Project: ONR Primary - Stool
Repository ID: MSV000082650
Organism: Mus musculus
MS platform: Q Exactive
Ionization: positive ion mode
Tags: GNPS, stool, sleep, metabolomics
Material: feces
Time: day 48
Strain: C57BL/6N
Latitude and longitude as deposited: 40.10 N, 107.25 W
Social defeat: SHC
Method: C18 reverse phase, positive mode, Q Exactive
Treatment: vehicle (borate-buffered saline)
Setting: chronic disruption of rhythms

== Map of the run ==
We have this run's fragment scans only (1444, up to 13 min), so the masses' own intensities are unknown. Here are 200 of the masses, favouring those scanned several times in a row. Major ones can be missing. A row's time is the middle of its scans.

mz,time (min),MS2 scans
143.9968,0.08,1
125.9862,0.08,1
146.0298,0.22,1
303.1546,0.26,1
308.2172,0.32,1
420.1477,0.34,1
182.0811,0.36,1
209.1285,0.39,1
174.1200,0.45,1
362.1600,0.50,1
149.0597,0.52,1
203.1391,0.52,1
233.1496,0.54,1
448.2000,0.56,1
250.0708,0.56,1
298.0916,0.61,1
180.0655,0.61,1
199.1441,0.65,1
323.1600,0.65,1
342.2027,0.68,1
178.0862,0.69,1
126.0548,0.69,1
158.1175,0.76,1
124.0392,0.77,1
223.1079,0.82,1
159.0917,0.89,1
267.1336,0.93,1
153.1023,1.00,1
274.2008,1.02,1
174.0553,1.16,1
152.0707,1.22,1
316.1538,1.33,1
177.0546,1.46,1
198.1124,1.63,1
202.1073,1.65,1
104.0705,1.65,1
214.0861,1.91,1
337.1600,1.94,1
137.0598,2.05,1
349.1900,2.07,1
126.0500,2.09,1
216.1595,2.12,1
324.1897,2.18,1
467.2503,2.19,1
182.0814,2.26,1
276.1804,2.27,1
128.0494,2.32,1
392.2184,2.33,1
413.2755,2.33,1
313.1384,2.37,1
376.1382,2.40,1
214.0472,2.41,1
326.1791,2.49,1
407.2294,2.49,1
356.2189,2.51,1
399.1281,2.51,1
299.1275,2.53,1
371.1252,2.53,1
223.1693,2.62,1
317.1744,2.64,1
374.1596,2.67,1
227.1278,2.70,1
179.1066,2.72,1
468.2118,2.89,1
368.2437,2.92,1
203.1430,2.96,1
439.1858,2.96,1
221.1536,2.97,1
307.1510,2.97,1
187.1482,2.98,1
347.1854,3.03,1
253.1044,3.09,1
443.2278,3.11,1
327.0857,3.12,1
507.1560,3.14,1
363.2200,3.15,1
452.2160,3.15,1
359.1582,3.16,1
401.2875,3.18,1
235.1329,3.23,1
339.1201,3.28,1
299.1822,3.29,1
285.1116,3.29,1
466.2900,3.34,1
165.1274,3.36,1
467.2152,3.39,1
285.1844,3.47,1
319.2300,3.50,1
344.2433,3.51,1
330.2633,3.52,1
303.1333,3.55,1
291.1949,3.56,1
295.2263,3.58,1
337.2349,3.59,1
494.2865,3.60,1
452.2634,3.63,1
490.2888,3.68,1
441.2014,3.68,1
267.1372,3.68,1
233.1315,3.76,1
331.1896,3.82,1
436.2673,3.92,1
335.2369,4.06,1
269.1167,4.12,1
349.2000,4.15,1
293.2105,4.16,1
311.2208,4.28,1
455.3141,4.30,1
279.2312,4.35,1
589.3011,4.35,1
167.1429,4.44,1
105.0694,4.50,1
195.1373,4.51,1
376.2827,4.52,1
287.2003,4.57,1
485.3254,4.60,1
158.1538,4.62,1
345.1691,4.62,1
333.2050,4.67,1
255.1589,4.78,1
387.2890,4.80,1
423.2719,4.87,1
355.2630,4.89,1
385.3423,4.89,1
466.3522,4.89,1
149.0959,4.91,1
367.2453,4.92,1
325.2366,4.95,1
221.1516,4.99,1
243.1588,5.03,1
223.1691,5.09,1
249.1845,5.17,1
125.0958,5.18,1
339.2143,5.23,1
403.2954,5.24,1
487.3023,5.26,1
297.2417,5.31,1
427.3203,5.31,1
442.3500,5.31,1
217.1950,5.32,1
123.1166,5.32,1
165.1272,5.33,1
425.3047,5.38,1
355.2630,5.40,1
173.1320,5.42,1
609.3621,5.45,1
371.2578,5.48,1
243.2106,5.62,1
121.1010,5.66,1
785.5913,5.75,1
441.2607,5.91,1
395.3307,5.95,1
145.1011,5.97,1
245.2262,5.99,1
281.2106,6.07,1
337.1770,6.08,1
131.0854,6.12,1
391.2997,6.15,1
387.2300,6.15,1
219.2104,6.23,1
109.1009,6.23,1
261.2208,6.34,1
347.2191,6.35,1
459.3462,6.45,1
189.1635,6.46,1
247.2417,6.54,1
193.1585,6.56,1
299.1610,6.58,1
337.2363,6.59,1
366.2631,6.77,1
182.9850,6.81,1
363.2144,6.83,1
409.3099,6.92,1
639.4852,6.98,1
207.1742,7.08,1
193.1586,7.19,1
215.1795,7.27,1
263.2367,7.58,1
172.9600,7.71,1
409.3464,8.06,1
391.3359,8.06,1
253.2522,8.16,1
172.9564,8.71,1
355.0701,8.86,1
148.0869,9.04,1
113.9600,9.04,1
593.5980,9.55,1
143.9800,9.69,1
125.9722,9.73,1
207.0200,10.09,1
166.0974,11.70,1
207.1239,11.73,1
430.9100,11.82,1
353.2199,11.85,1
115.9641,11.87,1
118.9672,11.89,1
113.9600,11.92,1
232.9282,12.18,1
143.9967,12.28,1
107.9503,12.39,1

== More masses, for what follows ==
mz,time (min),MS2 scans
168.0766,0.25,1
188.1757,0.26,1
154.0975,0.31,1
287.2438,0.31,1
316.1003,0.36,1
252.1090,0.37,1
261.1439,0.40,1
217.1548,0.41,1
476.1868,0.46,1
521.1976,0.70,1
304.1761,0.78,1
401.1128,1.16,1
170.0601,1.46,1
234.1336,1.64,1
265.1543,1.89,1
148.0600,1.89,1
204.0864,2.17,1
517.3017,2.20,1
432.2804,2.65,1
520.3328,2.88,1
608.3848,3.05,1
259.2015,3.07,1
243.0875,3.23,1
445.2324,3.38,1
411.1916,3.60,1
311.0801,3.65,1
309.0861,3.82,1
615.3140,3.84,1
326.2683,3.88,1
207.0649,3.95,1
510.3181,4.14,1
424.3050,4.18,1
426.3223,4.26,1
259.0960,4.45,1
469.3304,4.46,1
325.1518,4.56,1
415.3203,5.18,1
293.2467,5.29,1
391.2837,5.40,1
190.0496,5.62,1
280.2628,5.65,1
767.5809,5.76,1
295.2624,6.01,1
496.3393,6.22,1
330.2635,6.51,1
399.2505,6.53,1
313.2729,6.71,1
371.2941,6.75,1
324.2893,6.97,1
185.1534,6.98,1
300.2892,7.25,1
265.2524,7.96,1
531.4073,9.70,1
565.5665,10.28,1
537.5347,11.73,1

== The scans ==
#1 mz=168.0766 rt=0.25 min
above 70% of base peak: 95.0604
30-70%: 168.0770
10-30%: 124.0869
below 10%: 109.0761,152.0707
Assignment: [M+H]+ of C7H9N3O2, probably Spinacine, O=C(O)C1Cc2[nH]cnc2CN1. Class: Carboxylic acids and derivatives.
Fragment ions: 95.0604: C5H7N2+ loss of C2H3NO2; 124.0869: C6H10N3+ loss of CO2; 168.0770: C7H10N3O2+ precursor
Possible structures for C7H9N3O2 [M+H]+ (probability): Spinacine, O=C(O)C1Cc2[nH]cnc2CN1 (0.84); something else (0.16)

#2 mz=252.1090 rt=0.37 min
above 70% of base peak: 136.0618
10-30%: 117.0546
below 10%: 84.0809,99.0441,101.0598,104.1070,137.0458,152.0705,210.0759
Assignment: Tentatively Deoxyadenosine, Nc1ncnc2c1ncn2C1CC(O)C(CO)O1 (C10H13N5O3, [M+H]+).
Fragment ions: 84.0809: C5H10N+; 99.0441: C5H7O2+; 101.0598: C5H9O2+; 117.0546: C5H9O3+; 136.0618: C5H6N5+; 137.0458: C5H5N4O+; 152.0705: C8H10NO2+
Possible structures for C10H13N5O3 [M+H]+ (probability): Deoxyadenosine, Nc1ncnc2c1ncn2C1CC(O)C(CO)O1 (0.53); 5'-deoxyadenosine, CC1OC(n2cnc3c(N)ncnc32)C(O)C1O (0.05); something else (0.42)

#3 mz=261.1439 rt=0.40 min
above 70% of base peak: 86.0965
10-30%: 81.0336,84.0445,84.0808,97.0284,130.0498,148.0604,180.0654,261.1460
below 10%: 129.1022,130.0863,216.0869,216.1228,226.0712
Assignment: [M+H]+ of C11H20N2O5; probably Leu-Glu, CC(C)CC(N)C(=O)NC(CCC(=O)O)C(=O)O or a near isomer.
Fragment ions: 81.0336: C5H5O+; 84.0445: C4H6NO+; 84.0808: C5H10N+; 86.0965: C5H12N+; 97.0284: C5H5O2+; 129.1022: C6H13N2O+; 130.0498: C5H8NO3+; 130.0863: C6H12NO2+; 148.0604: C5H10NO4+; 180.0654: C9H10NO3+; 216.0869: C9H14NO5+ loss of C2H7N; 216.1228: C10H18NO4+ loss of CH3NO; 261.1460: C11H21N2O5+ precursor
Possible structures for C11H20N2O5 [M+H]+ (probability): Leu-Glu, CC(C)CC(N)C(=O)NC(CCC(=O)O)C(=O)O (0.18); Isoleucylglutamate, CCC(C)C(N)C(=O)NC(CCC(=O)O)C(=O)O (0.04); something else (0.78)

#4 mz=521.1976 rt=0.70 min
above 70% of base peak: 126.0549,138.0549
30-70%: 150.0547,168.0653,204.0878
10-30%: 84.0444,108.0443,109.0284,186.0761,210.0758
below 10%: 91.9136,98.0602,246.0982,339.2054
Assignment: [M+H-H2O]+ of C21H34N2O14: (DAG)(NAM)-None, CC(=O)NC1C(OC2C(CO)OC(O)C(NC(C)=O)C2OC(C)C(=O)O)OC(COC(C)=O)C(O)C1O, or an isomer much like it.
Fragment ions: 84.0444: C4H6NO+; 98.0602: C5H8NO+; 108.0443: C6H6NO+; 109.0284: C6H5O2+; 126.0549: C6H8NO2+; 138.0549: C7H8NO2+; 150.0547: C8H8NO2+; 168.0653: C8H10NO3+; 186.0761: C8H12NO4+; 210.0758: C10H12NO4+; 246.0982: C10H16NO6+
Possible structures for C21H34N2O14 [M+H-H2O]+ (probability): (DAG)(NAM)-None, CC(=O)NC1C(OC2C(CO)OC(O)C(NC(C)=O)C2OC(C)C(=O)O)OC(COC(C)=O)C(O)C1O (0.23); (NAG)(DAM)-None, CC(=O)NC1C(OC2C(COC(C)=O)OC(O)C(NC(C)=O)C2OC(C)C(=O)O)OC(CO)C(O)C1O (0.07); CC(=O)NC1C(O)OC(CO)C(OC2OC(COC(C)=O)C(O)C(OC(C)C(=O)O)C2NC(C)=O)C1O (in silico) (0.04); something else (0.66)

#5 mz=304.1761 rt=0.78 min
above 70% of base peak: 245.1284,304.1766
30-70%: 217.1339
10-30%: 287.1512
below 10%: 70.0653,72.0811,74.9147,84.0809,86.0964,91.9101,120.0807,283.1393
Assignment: [M+H]+ of C15H21N5O2; probably N=C(N)NCCCC1NC(=O)C(Cc2ccccc2)NC1=O or a near isomer.
Fragment ions: 70.0653: C4H8N+; 72.0811: C4H10N+; 84.0809: C5H10N+; 86.0964: C5H12N+; 120.0807: C8H10N+; 217.1339: C13H17N2O+ loss of C2H5N3O; 245.1284: C14H17N2O2+ loss of CH5N3; 287.1512: C15H19N4O2+ loss of NH3; 304.1766: C15H22N5O2+ precursor

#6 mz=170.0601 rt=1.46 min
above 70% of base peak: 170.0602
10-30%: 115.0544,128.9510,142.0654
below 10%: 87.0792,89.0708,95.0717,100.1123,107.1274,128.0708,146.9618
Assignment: [M+H-H2O]+ of C11H9NO2; a weak lead is Indoleacrylic acid, O=C(O)C=Cc1c[nH]c2ccccc12 or something close to it.

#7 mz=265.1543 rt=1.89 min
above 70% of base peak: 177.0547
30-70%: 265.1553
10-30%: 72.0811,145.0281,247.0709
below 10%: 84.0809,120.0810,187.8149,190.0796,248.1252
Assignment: [M+H]+ of C14H20N2O3, probably Feruloylputrescine, COc1cc(C=CC(=O)NCCCCN)ccc1O.
Fragment ions: 72.0811: C4H10N+; 84.0809: C5H10N+; 120.0810: C8H10N+; 145.0281: C9H5O2+; 177.0547: C10H9O3+ feruloyl acylium; 265.1553: C14H21N2O3+ precursor
Possible structures for C14H20N2O3 [M+H]+ (probability): Feruloylputrescine, COc1cc(C=CC(=O)NCCCCN)ccc1O (0.89); something else (0.11)

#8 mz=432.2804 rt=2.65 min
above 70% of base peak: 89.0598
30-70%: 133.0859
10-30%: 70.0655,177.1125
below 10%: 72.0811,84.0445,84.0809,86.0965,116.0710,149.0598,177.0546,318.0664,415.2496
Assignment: [M+NH4]+ of C18H38O10, probably Nonaethylene glycol, OCCOCCOCCOCCOCCOCCOCCOCCOCCO.
Fragment ions: 89.0598: C4H9O2+; 133.0859: C6H13O3+; 177.0546: C10H9O3+; 177.1125: C8H17O4+
Possible structures for C18H38O10 [M+NH4]+ (probability): Nonaethylene glycol, OCCOCCOCCOCCOCCOCCOCCOCCOCCO (0.84); something else (0.16)

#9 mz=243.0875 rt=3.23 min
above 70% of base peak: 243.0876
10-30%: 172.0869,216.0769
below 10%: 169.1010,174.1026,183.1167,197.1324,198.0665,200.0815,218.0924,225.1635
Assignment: Best structure, with high confidence: lumichrome, Cc1cc2nc3[nH]c(=O)[nH]c(=O)c3nc2cc1C (C12H10N4O2, [M+H]+). Class: Pteridines and derivatives.
Fragment ions: 172.0869: C10H10N3+ loss of C2HNO2; 198.0665: C11H8N3O+ loss of CH3NO; 200.0815: C11H10N3O+ loss of HNCO; 216.0769: C11H10N3O2+ loss of HCN; 243.0876: C12H11N4O2+ precursor
Possible structures for C12H10N4O2 [M+H]+ (probability): lumichrome, Cc1cc2nc3[nH]c(=O)[nH]c(=O)c3nc2cc1C (0.94); something else (0.06)

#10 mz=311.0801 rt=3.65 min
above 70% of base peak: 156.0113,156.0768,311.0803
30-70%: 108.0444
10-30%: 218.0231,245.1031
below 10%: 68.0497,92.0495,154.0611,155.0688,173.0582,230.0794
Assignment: [M+H]+, C12H14N4O4S, COc1cc(NS(=O)(=O)c2ccc(N)cc2)nc(OC)n1, Sulfadimethoxine [level 2].
Fragment ions: 92.0495: C6H6N+; 108.0444: C6H6NO+; 154.0611: C6H8N3O2+; 156.0113: C6H6NO2S+; 156.0768: C6H10N3O2+; 218.0231: C6H8N3O4S+ loss of C6H7N; 245.1031: C12H13N4O2+ loss of H2O2S; 311.0803: C12H15N4O4S+ precursor

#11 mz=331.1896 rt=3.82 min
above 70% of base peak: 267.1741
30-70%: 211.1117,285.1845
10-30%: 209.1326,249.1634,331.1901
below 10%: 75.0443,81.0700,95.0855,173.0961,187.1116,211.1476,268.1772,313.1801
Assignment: [M+H]+ of C20H26O4; a weak lead is 15-Hydroxy-7-oxodehydroabietic acid, CC(C)(O)c1ccc2c(c1)C(=O)CC1C(C)(C(=O)O)CCCC21C or something close to it. Class: Prenol lipids.
Fragment ions: 75.0443: C3H7O2+; 81.0700: C6H9+; 95.0855: C7H11+; 173.0961: C12H13O+; 187.1116: C13H15O+; 209.1326: C16H17+; 211.1117: C15H15O+; 211.1476: C16H19+; 249.1634: C19H21+; 267.1741: C19H23O+ loss of CH2O2 + H2O; 285.1845: C19H25O2+ loss of CH2O2; 313.1801: C20H25O3+ loss of H2O; 331.1901: C20H27O4+ precursor
Possible structures for C20H26O4 [M+H]+ (probability): 15-Hydroxy-7-oxodehydroabietic acid, CC(C)(O)c1ccc2c(c1)C(=O)CC1C(C)(C(=O)O)CCCC21C (0.25); C=C(CO)c1ccc2c(c1)C(O)CC1C(C)(C(=O)O)CCCC21C (0.12); something else (0.63)

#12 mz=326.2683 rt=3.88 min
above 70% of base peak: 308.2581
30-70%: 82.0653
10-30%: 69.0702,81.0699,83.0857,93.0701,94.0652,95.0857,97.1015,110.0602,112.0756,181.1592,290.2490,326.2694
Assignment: Tentatively the lipid SPB 19:3;O3 (C19H35NO3, [M+H]+).
Fragment ions: 69.0702: C5H9+; 81.0699: C6H9+; 82.0653: C5H8N+; 83.0857: C6H11+; 93.0701: C7H9+; 94.0652: C6H8N+; 95.0857: C7H11+; 97.1015: C7H13+; 110.0602: C6H8NO+; 112.0756: C6H10NO+; 181.1592: C12H21O+; 290.2490: C19H32NO+ loss of 2 H2O; 308.2581: C19H34NO2+ loss of H2O; 326.2694: C19H36NO3+ precursor

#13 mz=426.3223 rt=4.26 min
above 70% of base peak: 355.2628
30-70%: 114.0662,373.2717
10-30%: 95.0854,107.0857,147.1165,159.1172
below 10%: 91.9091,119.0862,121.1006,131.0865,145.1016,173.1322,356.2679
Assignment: [M+NH4]+ of C24H40O5: cholic acid, CC(CCC(=O)O)C1CCC2C3C(O)CC4CC(O)CCC4(C)C3CC(O)C12C, or an isomer much like it.
Fragment ions: 95.0854: C7H11+; 107.0857: C8H11+; 119.0862: C9H11+; 121.1006: C9H13+; 131.0865: C10H11+; 145.1016: C11H13+; 147.1165: C11H15+; 159.1172: C12H15+; 173.1322: C13H17+; 355.2628: C24H35O2+
Possible structures for C24H40O5 [M+NH4]+ (probability): cholic acid, CC(CCC(=O)O)C1CCC2C3C(O)CC4CC(O)CCC4(C)C3CC(O)C12C (0.22); CC(CCC(=O)O)C1C(O)CC2C3C(O)CC4CCCCC4(C)C3CC(O)C21C (0.06); avicholic acid, CC(CCC(=O)O)C1C(O)CC2C3C(O)CC4CC(O)CCC4(C)C3CCC21C (0.05); 1,3,12-Trihydroxycholan-24-oic acid, CC(CCC(=O)O)C1CCC2C3CCC4CC(O)CC(O)C4(C)C3CC(O)C12C (0.04); 3alpha,12alpha,15alpha-Trihydroxy-5beta-cholan-24-oic Acid, CC(CCC(=O)O)C1CC(O)C2C3CCC4CC(O)CCC4(C)C3CC(O)C12C (0.03); something else (0.60)

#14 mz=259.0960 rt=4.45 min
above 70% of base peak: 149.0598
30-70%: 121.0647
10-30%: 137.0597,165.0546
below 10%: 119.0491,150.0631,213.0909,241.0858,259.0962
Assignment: Best structure, with high confidence: O-Desmethylangolensin, CC(C(=O)c1ccc(O)cc1O)c1ccc(O)cc1 (C15H14O4, [M+H]+). Class: Stilbenes.
Fragment ions: 119.0491: C8H7O+; 121.0647: C8H9O+; 137.0597: C8H9O2+; 149.0598: C9H9O2+; 165.0546: C9H9O3+ loss of C6H6O; 213.0909: C14H13O2+ loss of CH2O2; 259.0962: C15H15O4+ precursor
Possible structures for C15H14O4 [M+H]+ (probability): O-Desmethylangolensin, CC(C(=O)c1ccc(O)cc1O)c1ccc(O)cc1 (0.97); something else (0.03)

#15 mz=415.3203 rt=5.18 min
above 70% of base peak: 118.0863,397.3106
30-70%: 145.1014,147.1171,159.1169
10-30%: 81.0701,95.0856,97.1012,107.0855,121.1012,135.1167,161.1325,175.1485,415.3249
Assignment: [M+H-2H2O]+ of C27H46O5; probably trihydroxycholestanoic acid, CC(CCCC(C)C1CCC2C3C(O)CC4CC(O)CCC4(C)C3CC(O)C12C)C(=O)O or a near isomer. Class: Steroids and steroid derivatives.
Fragment ions: 81.0701: C6H9+; 95.0856: C7H11+; 97.1012: C7H13+; 107.0855: C8H11+; 121.1012: C9H13+; 135.1167: C10H15+; 145.1014: C11H13+; 147.1171: C11H15+; 159.1169: C12H15+; 161.1325: C12H17+; 175.1485: C13H19+; 397.3106: C27H41O2+ loss of H2O; 415.3249: C27H43O3+ precursor
Possible structures for C27H46O5 [M+H-2H2O]+ (probability): trihydroxycholestanoic acid, CC(CCCC(C)C1CCC2C3C(O)CC4CC(O)CCC4(C)C3CC(O)C12C)C(=O)O (0.20); CC(CCCC(C)C1CC(O)C2C3C(O)CC4CC(O)CCC4(C)C3CCC12C)C(=O)O (0.06); CCC1C(O)C2C(CC(O)C3(C)C(C(C)CC(C)C(=O)O)CCC23)C2(C)CCC(O)CC12 (0.04); something else (0.70)

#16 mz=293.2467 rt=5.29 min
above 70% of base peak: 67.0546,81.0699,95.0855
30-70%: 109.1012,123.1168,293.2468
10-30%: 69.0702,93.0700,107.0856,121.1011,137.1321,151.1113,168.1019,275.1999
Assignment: Tentatively the lipid FA 18:3 methyl ester (C19H32O2, [M+H]+).
Fragment ions: 67.0546: C5H7+; 69.0702: C5H9+; 81.0699: C6H9+; 93.0700: C7H9+; 95.0855: C7H11+; 107.0856: C8H11+; 109.1012: C8H13+; 121.1011: C9H13+; 123.1168: C9H15+; 137.1321: C10H17+; 151.1113: C10H15O+; 293.2468: C19H33O2+ precursor

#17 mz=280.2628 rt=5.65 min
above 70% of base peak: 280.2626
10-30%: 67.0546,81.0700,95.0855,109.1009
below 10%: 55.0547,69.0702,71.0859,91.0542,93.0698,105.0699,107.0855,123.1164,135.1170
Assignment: Tentatively the lipid SPB 18:2;O2 (C18H35NO2, [M+H-H2O]+).
Fragment ions: 55.0547: C4H7+; 67.0546: C5H7+; 69.0702: C5H9+; 71.0859: C5H11+; 81.0700: C6H9+; 91.0542: C7H7+; 93.0698: C7H9+; 95.0855: C7H11+; 105.0699: C8H9+; 107.0855: C8H11+; 109.1009: C8H13+; 123.1164: C9H15+; 135.1170: C10H15+; 280.2626: C18H34NO+ precursor

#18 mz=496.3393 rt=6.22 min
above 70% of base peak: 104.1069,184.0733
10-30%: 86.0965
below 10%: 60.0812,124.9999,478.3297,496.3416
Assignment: Lipid: LPC 16:0 (C24H50NO7P, [M+H]+).
Fragment ions: 60.0812: C3H10N+; 86.0965: C5H12N+; 104.1069: C5H14NO+; 124.9999: C2H6O4P+; 184.0733: C5H15NO4P+; 478.3297: C24H49NO6P+ loss of H2O; 496.3416: C24H51NO7P+ precursor

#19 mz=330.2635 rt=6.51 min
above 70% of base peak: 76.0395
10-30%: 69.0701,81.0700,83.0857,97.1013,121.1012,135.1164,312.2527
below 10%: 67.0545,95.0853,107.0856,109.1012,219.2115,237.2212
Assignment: [M+H]+ of 3-hydroxyhexadecanoyl glycine (C18H35NO4); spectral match. CCCCCCCCCCCCCC(O)CC(=O)NCC(=O)O Chain isomers are possible.
Fragment ions: 67.0545: C5H7+; 69.0701: C5H9+; 76.0395: C2H6NO2+; 81.0700: C6H9+; 83.0857: C6H11+; 95.0853: C7H11+; 97.1013: C7H13+; 107.0856: C8H11+; 109.1012: C8H13+; 121.1012: C9H13+; 135.1164: C10H15+; 219.2115: C16H27+; 237.2212: C16H29O+ loss of C2H7NO3; 312.2527: C18H34NO3+ loss of H2O

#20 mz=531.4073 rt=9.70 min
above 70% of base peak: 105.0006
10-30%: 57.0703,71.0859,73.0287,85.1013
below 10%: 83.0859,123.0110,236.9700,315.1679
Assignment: [M+H]+ of C30H58O5S; probably CCCCCCCCCCCCOC(=O)CCSCCC(=O)OCCCCCCC(O)CCCCC or a near isomer.
Fragment ions: 57.0703: C4H9+; 71.0859: C5H11+; 73.0287: C3H5O2+; 83.0859: C6H11+; 85.1013: C6H13+; 105.0006: C3H5O2S+; 123.0110: C3H7O3S+

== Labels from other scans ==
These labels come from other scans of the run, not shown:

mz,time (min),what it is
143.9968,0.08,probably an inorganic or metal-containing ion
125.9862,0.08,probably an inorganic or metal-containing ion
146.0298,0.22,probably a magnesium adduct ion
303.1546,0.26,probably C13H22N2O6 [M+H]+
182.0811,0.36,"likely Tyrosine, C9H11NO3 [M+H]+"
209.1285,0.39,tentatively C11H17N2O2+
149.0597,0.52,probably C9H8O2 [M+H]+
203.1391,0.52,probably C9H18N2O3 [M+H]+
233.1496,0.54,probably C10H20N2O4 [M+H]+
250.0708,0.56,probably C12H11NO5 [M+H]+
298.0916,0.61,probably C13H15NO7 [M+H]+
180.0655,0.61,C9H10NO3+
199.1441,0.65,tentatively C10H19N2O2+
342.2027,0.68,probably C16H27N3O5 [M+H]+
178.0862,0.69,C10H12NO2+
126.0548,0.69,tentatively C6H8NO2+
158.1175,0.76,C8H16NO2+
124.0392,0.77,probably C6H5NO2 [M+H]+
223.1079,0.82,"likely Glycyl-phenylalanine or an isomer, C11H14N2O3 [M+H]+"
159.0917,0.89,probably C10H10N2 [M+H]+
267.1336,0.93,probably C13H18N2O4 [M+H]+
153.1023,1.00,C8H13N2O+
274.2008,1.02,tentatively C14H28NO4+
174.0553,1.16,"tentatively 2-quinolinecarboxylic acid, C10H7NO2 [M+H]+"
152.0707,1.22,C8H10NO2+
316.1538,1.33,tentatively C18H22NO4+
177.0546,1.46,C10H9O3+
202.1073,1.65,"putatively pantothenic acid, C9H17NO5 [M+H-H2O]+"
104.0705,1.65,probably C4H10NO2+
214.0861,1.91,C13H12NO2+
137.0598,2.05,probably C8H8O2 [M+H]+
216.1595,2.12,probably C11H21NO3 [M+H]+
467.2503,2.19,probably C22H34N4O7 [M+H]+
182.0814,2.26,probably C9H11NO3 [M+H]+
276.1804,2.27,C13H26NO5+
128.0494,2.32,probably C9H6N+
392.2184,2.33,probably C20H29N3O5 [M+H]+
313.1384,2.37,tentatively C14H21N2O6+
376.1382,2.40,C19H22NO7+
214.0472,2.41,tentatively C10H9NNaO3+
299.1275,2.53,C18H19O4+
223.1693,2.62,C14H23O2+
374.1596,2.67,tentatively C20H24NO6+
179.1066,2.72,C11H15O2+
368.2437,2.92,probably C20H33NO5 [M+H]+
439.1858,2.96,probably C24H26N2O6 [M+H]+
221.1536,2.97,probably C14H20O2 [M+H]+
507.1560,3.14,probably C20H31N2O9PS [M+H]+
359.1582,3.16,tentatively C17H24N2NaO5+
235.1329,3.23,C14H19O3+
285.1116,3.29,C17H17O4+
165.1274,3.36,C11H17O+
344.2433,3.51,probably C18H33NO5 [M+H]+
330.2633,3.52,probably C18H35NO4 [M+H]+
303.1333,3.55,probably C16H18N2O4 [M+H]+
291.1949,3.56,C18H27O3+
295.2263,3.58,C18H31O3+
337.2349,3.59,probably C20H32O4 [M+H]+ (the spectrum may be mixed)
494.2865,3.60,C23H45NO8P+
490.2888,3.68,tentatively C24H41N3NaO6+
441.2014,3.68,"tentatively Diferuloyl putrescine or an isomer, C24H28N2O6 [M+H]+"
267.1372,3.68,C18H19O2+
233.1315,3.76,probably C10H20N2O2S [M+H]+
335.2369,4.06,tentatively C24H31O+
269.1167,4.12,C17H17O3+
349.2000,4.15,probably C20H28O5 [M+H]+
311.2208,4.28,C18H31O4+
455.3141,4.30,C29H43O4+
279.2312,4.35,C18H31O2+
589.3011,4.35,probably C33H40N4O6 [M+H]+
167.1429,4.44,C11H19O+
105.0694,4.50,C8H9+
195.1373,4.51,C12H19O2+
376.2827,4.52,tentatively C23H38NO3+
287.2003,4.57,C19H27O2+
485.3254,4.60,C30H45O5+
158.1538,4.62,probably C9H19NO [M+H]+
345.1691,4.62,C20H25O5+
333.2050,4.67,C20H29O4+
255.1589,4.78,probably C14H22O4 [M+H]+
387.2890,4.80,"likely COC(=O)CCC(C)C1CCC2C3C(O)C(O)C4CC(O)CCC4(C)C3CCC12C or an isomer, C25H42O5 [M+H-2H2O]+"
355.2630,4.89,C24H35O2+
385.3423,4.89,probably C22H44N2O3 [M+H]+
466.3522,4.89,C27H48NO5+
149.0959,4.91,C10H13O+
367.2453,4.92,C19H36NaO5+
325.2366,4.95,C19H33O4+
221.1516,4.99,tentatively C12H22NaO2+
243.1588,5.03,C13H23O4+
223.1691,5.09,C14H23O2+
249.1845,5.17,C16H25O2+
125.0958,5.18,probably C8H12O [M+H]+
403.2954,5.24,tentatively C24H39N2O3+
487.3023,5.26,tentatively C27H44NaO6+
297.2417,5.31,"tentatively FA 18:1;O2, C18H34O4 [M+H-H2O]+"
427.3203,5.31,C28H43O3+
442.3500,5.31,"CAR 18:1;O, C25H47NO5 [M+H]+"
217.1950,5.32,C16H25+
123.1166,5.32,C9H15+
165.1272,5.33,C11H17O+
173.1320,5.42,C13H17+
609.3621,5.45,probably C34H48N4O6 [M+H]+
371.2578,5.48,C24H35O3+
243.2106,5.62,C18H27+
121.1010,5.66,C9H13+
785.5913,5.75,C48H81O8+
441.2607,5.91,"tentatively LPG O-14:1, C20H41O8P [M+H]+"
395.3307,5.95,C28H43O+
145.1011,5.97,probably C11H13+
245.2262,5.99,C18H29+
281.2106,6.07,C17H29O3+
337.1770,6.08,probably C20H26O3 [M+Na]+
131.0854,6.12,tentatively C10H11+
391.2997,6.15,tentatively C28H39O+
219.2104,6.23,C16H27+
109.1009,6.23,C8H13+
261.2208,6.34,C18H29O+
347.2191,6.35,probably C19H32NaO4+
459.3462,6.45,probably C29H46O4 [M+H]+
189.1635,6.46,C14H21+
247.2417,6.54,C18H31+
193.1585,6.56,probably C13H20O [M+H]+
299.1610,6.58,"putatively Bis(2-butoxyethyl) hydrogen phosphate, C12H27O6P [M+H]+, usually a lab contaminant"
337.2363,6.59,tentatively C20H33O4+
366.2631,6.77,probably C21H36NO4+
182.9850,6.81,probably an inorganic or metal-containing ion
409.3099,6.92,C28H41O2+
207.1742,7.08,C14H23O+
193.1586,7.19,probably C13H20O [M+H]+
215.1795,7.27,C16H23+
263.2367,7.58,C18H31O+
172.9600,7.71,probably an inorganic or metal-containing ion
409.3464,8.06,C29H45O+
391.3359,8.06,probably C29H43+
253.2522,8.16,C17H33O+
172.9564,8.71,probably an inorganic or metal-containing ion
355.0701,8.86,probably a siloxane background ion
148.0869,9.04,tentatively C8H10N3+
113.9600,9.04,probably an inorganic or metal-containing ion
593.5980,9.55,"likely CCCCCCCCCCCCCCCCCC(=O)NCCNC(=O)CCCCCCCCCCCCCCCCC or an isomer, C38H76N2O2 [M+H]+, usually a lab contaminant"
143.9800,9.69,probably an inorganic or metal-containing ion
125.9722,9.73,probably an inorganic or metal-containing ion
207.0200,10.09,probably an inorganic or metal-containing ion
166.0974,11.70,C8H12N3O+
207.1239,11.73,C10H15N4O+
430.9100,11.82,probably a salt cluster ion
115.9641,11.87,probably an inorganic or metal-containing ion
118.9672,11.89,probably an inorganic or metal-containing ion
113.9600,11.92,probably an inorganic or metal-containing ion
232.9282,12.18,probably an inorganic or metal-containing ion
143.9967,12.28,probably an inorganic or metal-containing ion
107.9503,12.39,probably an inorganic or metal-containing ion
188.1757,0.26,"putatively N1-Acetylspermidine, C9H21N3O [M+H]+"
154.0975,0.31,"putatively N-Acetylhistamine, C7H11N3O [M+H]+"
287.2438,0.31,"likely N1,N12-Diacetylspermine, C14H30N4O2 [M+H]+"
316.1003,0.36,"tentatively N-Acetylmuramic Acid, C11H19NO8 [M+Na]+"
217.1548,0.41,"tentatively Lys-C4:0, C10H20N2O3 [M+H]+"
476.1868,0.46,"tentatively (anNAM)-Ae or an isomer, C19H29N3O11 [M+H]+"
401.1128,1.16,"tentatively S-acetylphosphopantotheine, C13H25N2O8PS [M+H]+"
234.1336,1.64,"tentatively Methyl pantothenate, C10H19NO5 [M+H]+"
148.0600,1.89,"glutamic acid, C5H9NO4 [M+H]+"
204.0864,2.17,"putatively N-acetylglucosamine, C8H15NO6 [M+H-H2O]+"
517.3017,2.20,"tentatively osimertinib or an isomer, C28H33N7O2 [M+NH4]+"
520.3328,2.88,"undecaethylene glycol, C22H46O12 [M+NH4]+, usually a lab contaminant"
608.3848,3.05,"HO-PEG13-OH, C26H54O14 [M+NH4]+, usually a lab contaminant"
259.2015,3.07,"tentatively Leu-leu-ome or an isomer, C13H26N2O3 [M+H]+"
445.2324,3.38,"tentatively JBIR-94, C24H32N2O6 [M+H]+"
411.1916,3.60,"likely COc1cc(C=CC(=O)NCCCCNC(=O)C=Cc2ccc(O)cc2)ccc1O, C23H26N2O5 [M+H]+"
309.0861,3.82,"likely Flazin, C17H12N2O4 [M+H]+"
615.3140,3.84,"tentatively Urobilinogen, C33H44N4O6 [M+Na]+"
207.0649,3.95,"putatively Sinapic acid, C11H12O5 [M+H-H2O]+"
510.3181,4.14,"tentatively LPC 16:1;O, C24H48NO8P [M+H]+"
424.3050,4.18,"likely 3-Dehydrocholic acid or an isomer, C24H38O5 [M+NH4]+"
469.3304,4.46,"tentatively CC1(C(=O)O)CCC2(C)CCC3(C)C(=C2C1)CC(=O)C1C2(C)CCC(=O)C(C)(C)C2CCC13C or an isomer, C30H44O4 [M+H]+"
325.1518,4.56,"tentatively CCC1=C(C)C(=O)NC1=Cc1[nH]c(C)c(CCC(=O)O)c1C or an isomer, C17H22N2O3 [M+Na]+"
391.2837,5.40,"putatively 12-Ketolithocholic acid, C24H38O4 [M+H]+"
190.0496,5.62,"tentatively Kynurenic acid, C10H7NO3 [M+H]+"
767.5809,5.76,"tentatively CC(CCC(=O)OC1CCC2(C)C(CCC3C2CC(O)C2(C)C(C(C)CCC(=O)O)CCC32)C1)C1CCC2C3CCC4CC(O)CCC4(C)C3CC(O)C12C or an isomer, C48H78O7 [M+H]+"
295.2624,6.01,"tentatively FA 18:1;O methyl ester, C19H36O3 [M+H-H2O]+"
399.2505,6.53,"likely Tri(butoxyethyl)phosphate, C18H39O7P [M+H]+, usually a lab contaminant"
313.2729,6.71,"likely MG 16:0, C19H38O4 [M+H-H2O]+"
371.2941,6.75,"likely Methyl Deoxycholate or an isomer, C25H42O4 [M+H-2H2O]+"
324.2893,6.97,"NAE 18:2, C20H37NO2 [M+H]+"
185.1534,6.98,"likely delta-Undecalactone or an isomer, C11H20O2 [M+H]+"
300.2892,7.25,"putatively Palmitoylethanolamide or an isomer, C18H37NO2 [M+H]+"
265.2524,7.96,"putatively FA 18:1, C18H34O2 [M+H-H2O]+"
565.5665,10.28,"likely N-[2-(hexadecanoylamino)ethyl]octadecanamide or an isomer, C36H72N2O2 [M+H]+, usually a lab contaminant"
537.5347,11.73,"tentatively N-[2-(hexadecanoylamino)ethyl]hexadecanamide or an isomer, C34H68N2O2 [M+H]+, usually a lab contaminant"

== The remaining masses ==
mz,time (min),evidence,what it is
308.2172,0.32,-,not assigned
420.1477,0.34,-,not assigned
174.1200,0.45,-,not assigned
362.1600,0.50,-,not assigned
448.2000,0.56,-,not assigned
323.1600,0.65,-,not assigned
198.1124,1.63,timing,probably [M+H-2H2O]+ of the molecule that gives 234.1336 (tentatively Methyl pantothenate)
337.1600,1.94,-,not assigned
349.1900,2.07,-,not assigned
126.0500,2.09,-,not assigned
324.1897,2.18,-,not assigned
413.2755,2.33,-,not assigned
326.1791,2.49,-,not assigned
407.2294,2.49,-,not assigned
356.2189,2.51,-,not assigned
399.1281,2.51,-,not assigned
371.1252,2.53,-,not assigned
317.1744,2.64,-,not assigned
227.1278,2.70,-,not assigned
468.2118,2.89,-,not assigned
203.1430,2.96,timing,probably [M+H-H2O]+ of the molecule that gives 221.1536 (C14H20O2)
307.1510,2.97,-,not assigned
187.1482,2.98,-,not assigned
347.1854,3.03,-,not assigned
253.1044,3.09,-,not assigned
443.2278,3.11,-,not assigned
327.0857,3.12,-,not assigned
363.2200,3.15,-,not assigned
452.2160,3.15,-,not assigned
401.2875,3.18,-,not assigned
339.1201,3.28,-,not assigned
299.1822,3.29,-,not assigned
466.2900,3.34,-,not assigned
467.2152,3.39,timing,probably [M+Na]+ of the molecule that gives 445.2324 (tentatively JBIR-94)
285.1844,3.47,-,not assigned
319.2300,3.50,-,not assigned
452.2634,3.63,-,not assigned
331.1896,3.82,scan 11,"tentatively 15-Hydroxy-7-oxodehydroabietic acid or an isomer, C20H26O4 [M+H]+"
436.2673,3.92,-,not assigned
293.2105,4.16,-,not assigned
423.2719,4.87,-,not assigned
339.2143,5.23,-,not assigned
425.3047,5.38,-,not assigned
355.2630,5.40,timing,probably [M+H-2H2O]+ of the molecule that gives 391.2837 (putatively 12-Ketolithocholic acid)
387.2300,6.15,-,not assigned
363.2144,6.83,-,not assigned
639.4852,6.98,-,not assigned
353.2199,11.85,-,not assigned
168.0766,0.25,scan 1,"likely Spinacine, C7H9N3O2 [M+H]+"
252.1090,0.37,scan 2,"tentatively Deoxyadenosine, C10H13N5O3 [M+H]+"
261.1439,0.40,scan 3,"likely Leu-Glu or an isomer, C11H20N2O5 [M+H]+"
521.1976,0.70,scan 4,"(DAG)(NAM)-None or an isomer, C21H34N2O14 [M+H-H2O]+"
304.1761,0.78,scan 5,"likely N=C(N)NCCCC1NC(=O)C(Cc2ccccc2)NC1=O or an isomer, C15H21N5O2 [M+H]+"
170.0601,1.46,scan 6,"tentatively Indoleacrylic acid or an isomer, C11H9NO2 [M+H-H2O]+"
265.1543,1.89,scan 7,"likely Feruloylputrescine, C14H20N2O3 [M+H]+"
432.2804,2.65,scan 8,"likely Nonaethylene glycol, C18H38O10 [M+NH4]+, usually a lab contaminant"
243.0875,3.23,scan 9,"lumichrome, C12H10N4O2 [M+H]+"
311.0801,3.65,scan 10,"putatively Sulfadimethoxine, C12H14N4O4S [M+H]+, often an added standard"
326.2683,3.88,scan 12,"tentatively SPB 19:3;O3, C19H35NO3 [M+H]+"
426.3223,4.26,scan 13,"cholic acid or an isomer, C24H40O5 [M+NH4]+"
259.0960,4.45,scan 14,"O-Desmethylangolensin, C15H14O4 [M+H]+"
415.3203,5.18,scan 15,"likely trihydroxycholestanoic acid or an isomer, C27H46O5 [M+H-2H2O]+"
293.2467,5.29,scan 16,"tentatively FA 18:3 methyl ester, C19H32O2 [M+H]+"
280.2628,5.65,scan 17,"tentatively SPB 18:2;O2, C18H35NO2 [M+H-H2O]+"
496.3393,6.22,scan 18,"LPC 16:0, C24H50NO7P [M+H]+"
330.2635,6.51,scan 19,"putatively 3-hydroxyhexadecanoyl glycine or an isomer, C18H35NO4 [M+H]+"
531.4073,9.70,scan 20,"likely CCCCCCCCCCCCOC(=O)CCSCCC(=O)OCCCCCCC(O)CCCCC or an isomer, C30H58O5S [M+H]+, usually a lab contaminant"

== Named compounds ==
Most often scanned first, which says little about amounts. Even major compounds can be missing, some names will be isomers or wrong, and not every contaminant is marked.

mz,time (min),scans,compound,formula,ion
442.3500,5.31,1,CAR 18:1;O,C25H47NO5,[M+H]+
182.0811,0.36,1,likely Tyrosine,C9H11NO3,[M+H]+
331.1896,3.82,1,tentatively 15-Hydroxy-7-oxodehydroabietic acid or an isomer,C20H26O4,[M+H]+
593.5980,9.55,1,"likely CCCCCCCCCCCCCCCCCC(=O)NCCNC(=O)CCCCCCCCCCCCCCCCC or an isomer, usually a lab contaminant",C38H76N2O2,[M+H]+
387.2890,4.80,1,likely COC(=O)CCC(C)C1CCC2C3C(O)C(O)C4CC(O)CCC4(C)C3CCC12C or an isomer,C25H42O5,[M+H-2H2O]+
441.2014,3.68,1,tentatively Diferuloyl putrescine or an isomer,C24H28N2O6,[M+H]+
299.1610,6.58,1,"putatively Bis(2-butoxyethyl) hydrogen phosphate, usually a lab contaminant",C12H27O6P,[M+H]+
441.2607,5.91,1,tentatively LPG O-14:1,C20H41O8P,[M+H]+
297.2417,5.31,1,tentatively FA 18:1;O2,C18H34O4,[M+H-H2O]+
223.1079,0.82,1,likely Glycyl-phenylalanine or an isomer,C11H14N2O3,[M+H]+
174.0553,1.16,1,tentatively 2-quinolinecarboxylic acid,C10H7NO2,[M+H]+
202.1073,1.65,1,putatively pantothenic acid,C9H17NO5,[M+H-H2O]+
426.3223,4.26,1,cholic acid or an isomer,C24H40O5,[M+NH4]+
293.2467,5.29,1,tentatively FA 18:3 methyl ester,C19H32O2,[M+H]+
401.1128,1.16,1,tentatively S-acetylphosphopantotheine,C13H25N2O8PS,[M+H]+
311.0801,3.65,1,"putatively Sulfadimethoxine, often an added standard",C12H14N4O4S,[M+H]+
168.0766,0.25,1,likely Spinacine,C7H9N3O2,[M+H]+
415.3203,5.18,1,likely trihydroxycholestanoic acid or an isomer,C27H46O5,[M+H-2H2O]+
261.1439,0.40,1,likely Leu-Glu or an isomer,C11H20N2O5,[M+H]+
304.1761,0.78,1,likely N=C(N)NCCCC1NC(=O)C(Cc2ccccc2)NC1=O or an isomer,C15H21N5O2,[M+H]+
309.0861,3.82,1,likely Flazin,C17H12N2O4,[M+H]+
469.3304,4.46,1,tentatively CC1(C(=O)O)CCC2(C)CCC3(C)C(=C2C1)CC(=O)C1C2(C)CCC(=O)C(C)(C)C2CCC13C or an isomer,C30H44O4,[M+H]+
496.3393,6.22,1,LPC 16:0,C24H50NO7P,[M+H]+
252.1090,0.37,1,tentatively Deoxyadenosine,C10H13N5O3,[M+H]+
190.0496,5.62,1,tentatively Kynurenic acid,C10H7NO3,[M+H]+
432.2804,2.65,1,"likely Nonaethylene glycol, usually a lab contaminant",C18H38O10,[M+NH4]+
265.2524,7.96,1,putatively FA 18:1,C18H34O2,[M+H-H2O]+
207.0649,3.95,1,putatively Sinapic acid,C11H12O5,[M+H-H2O]+
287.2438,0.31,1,"likely N1,N12-Diacetylspermine",C14H30N4O2,[M+H]+
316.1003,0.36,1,tentatively N-Acetylmuramic Acid,C11H19NO8,[M+Na]+
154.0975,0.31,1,putatively N-Acetylhistamine,C7H11N3O,[M+H]+
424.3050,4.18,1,likely 3-Dehydrocholic acid or an isomer,C24H38O5,[M+NH4]+
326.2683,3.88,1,tentatively SPB 19:3;O3,C19H35NO3,[M+H]+
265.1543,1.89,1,likely Feruloylputrescine,C14H20N2O3,[M+H]+
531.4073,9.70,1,"likely CCCCCCCCCCCCOC(=O)CCSCCC(=O)OCCCCCCC(O)CCCCC or an isomer, usually a lab contaminant",C30H58O5S,[M+H]+
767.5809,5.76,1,tentatively CC(CCC(=O)OC1CCC2(C)C(CCC3C2CC(O)C2(C)C(C(C)CCC(=O)O)CCC32)C1)C1CCC2C3CCC4CC(O)CCC4(C)C3CC(O)C12C or an isomer,C48H78O7,[M+H]+
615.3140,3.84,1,tentatively Urobilinogen,C33H44N4O6,[M+Na]+
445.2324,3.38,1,tentatively JBIR-94,C24H32N2O6,[M+H]+
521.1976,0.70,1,(DAG)(NAM)-None or an isomer,C21H34N2O14,[M+H-H2O]+
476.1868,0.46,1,tentatively (anNAM)-Ae or an isomer,C19H29N3O11,[M+H]+
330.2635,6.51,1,putatively 3-hydroxyhexadecanoyl glycine or an isomer,C18H35NO4,[M+H]+
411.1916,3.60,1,likely COc1cc(C=CC(=O)NCCCCNC(=O)C=Cc2ccc(O)cc2)ccc1O,C23H26N2O5,[M+H]+
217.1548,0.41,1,tentatively Lys-C4:0,C10H20N2O3,[M+H]+
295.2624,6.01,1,tentatively FA 18:1;O methyl ester,C19H36O3,[M+H-H2O]+
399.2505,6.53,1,"likely Tri(butoxyethyl)phosphate, usually a lab contaminant",C18H39O7P,[M+H]+
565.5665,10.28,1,"likely N-[2-(hexadecanoylamino)ethyl]octadecanamide or an isomer, usually a lab contaminant",C36H72N2O2,[M+H]+
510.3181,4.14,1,tentatively LPC 16:1;O,C24H48NO8P,[M+H]+
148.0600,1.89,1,glutamic acid,C5H9NO4,[M+H]+
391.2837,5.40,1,putatively 12-Ketolithocholic acid,C24H38O4,[M+H]+
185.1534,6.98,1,likely delta-Undecalactone or an isomer,C11H20O2,[M+H]+
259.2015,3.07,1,tentatively Leu-leu-ome or an isomer,C13H26N2O3,[M+H]+
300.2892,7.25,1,putatively Palmitoylethanolamide or an isomer,C18H37NO2,[M+H]+
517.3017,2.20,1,tentatively osimertinib or an isomer,C28H33N7O2,[M+NH4]+
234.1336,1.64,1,tentatively Methyl pantothenate,C10H19NO5,[M+H]+
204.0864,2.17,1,putatively N-acetylglucosamine,C8H15NO6,[M+H-H2O]+
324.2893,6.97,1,NAE 18:2,C20H37NO2,[M+H]+
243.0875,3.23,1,lumichrome,C12H10N4O2,[M+H]+
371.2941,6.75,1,likely Methyl Deoxycholate or an isomer,C25H42O4,[M+H-2H2O]+
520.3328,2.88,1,"undecaethylene glycol, usually a lab contaminant",C22H46O12,[M+NH4]+
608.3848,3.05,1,"HO-PEG13-OH, usually a lab contaminant",C26H54O14,[M+NH4]+
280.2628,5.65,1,tentatively SPB 18:2;O2,C18H35NO2,[M+H-H2O]+
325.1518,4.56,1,tentatively CCC1=C(C)C(=O)NC1=Cc1[nH]c(C)c(CCC(=O)O)c1C or an isomer,C17H22N2O3,[M+Na]+
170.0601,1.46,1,tentatively Indoleacrylic acid or an isomer,C11H9NO2,[M+H-H2O]+
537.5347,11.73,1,"tentatively N-[2-(hexadecanoylamino)ethyl]hexadecanamide or an isomer, usually a lab contaminant",C34H68N2O2,[M+H]+
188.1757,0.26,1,putatively N1-Acetylspermidine,C9H21N3O,[M+H]+
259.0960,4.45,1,O-Desmethylangolensin,C15H14O4,[M+H]+
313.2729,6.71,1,likely MG 16:0,C19H38O4,[M+H-H2O]+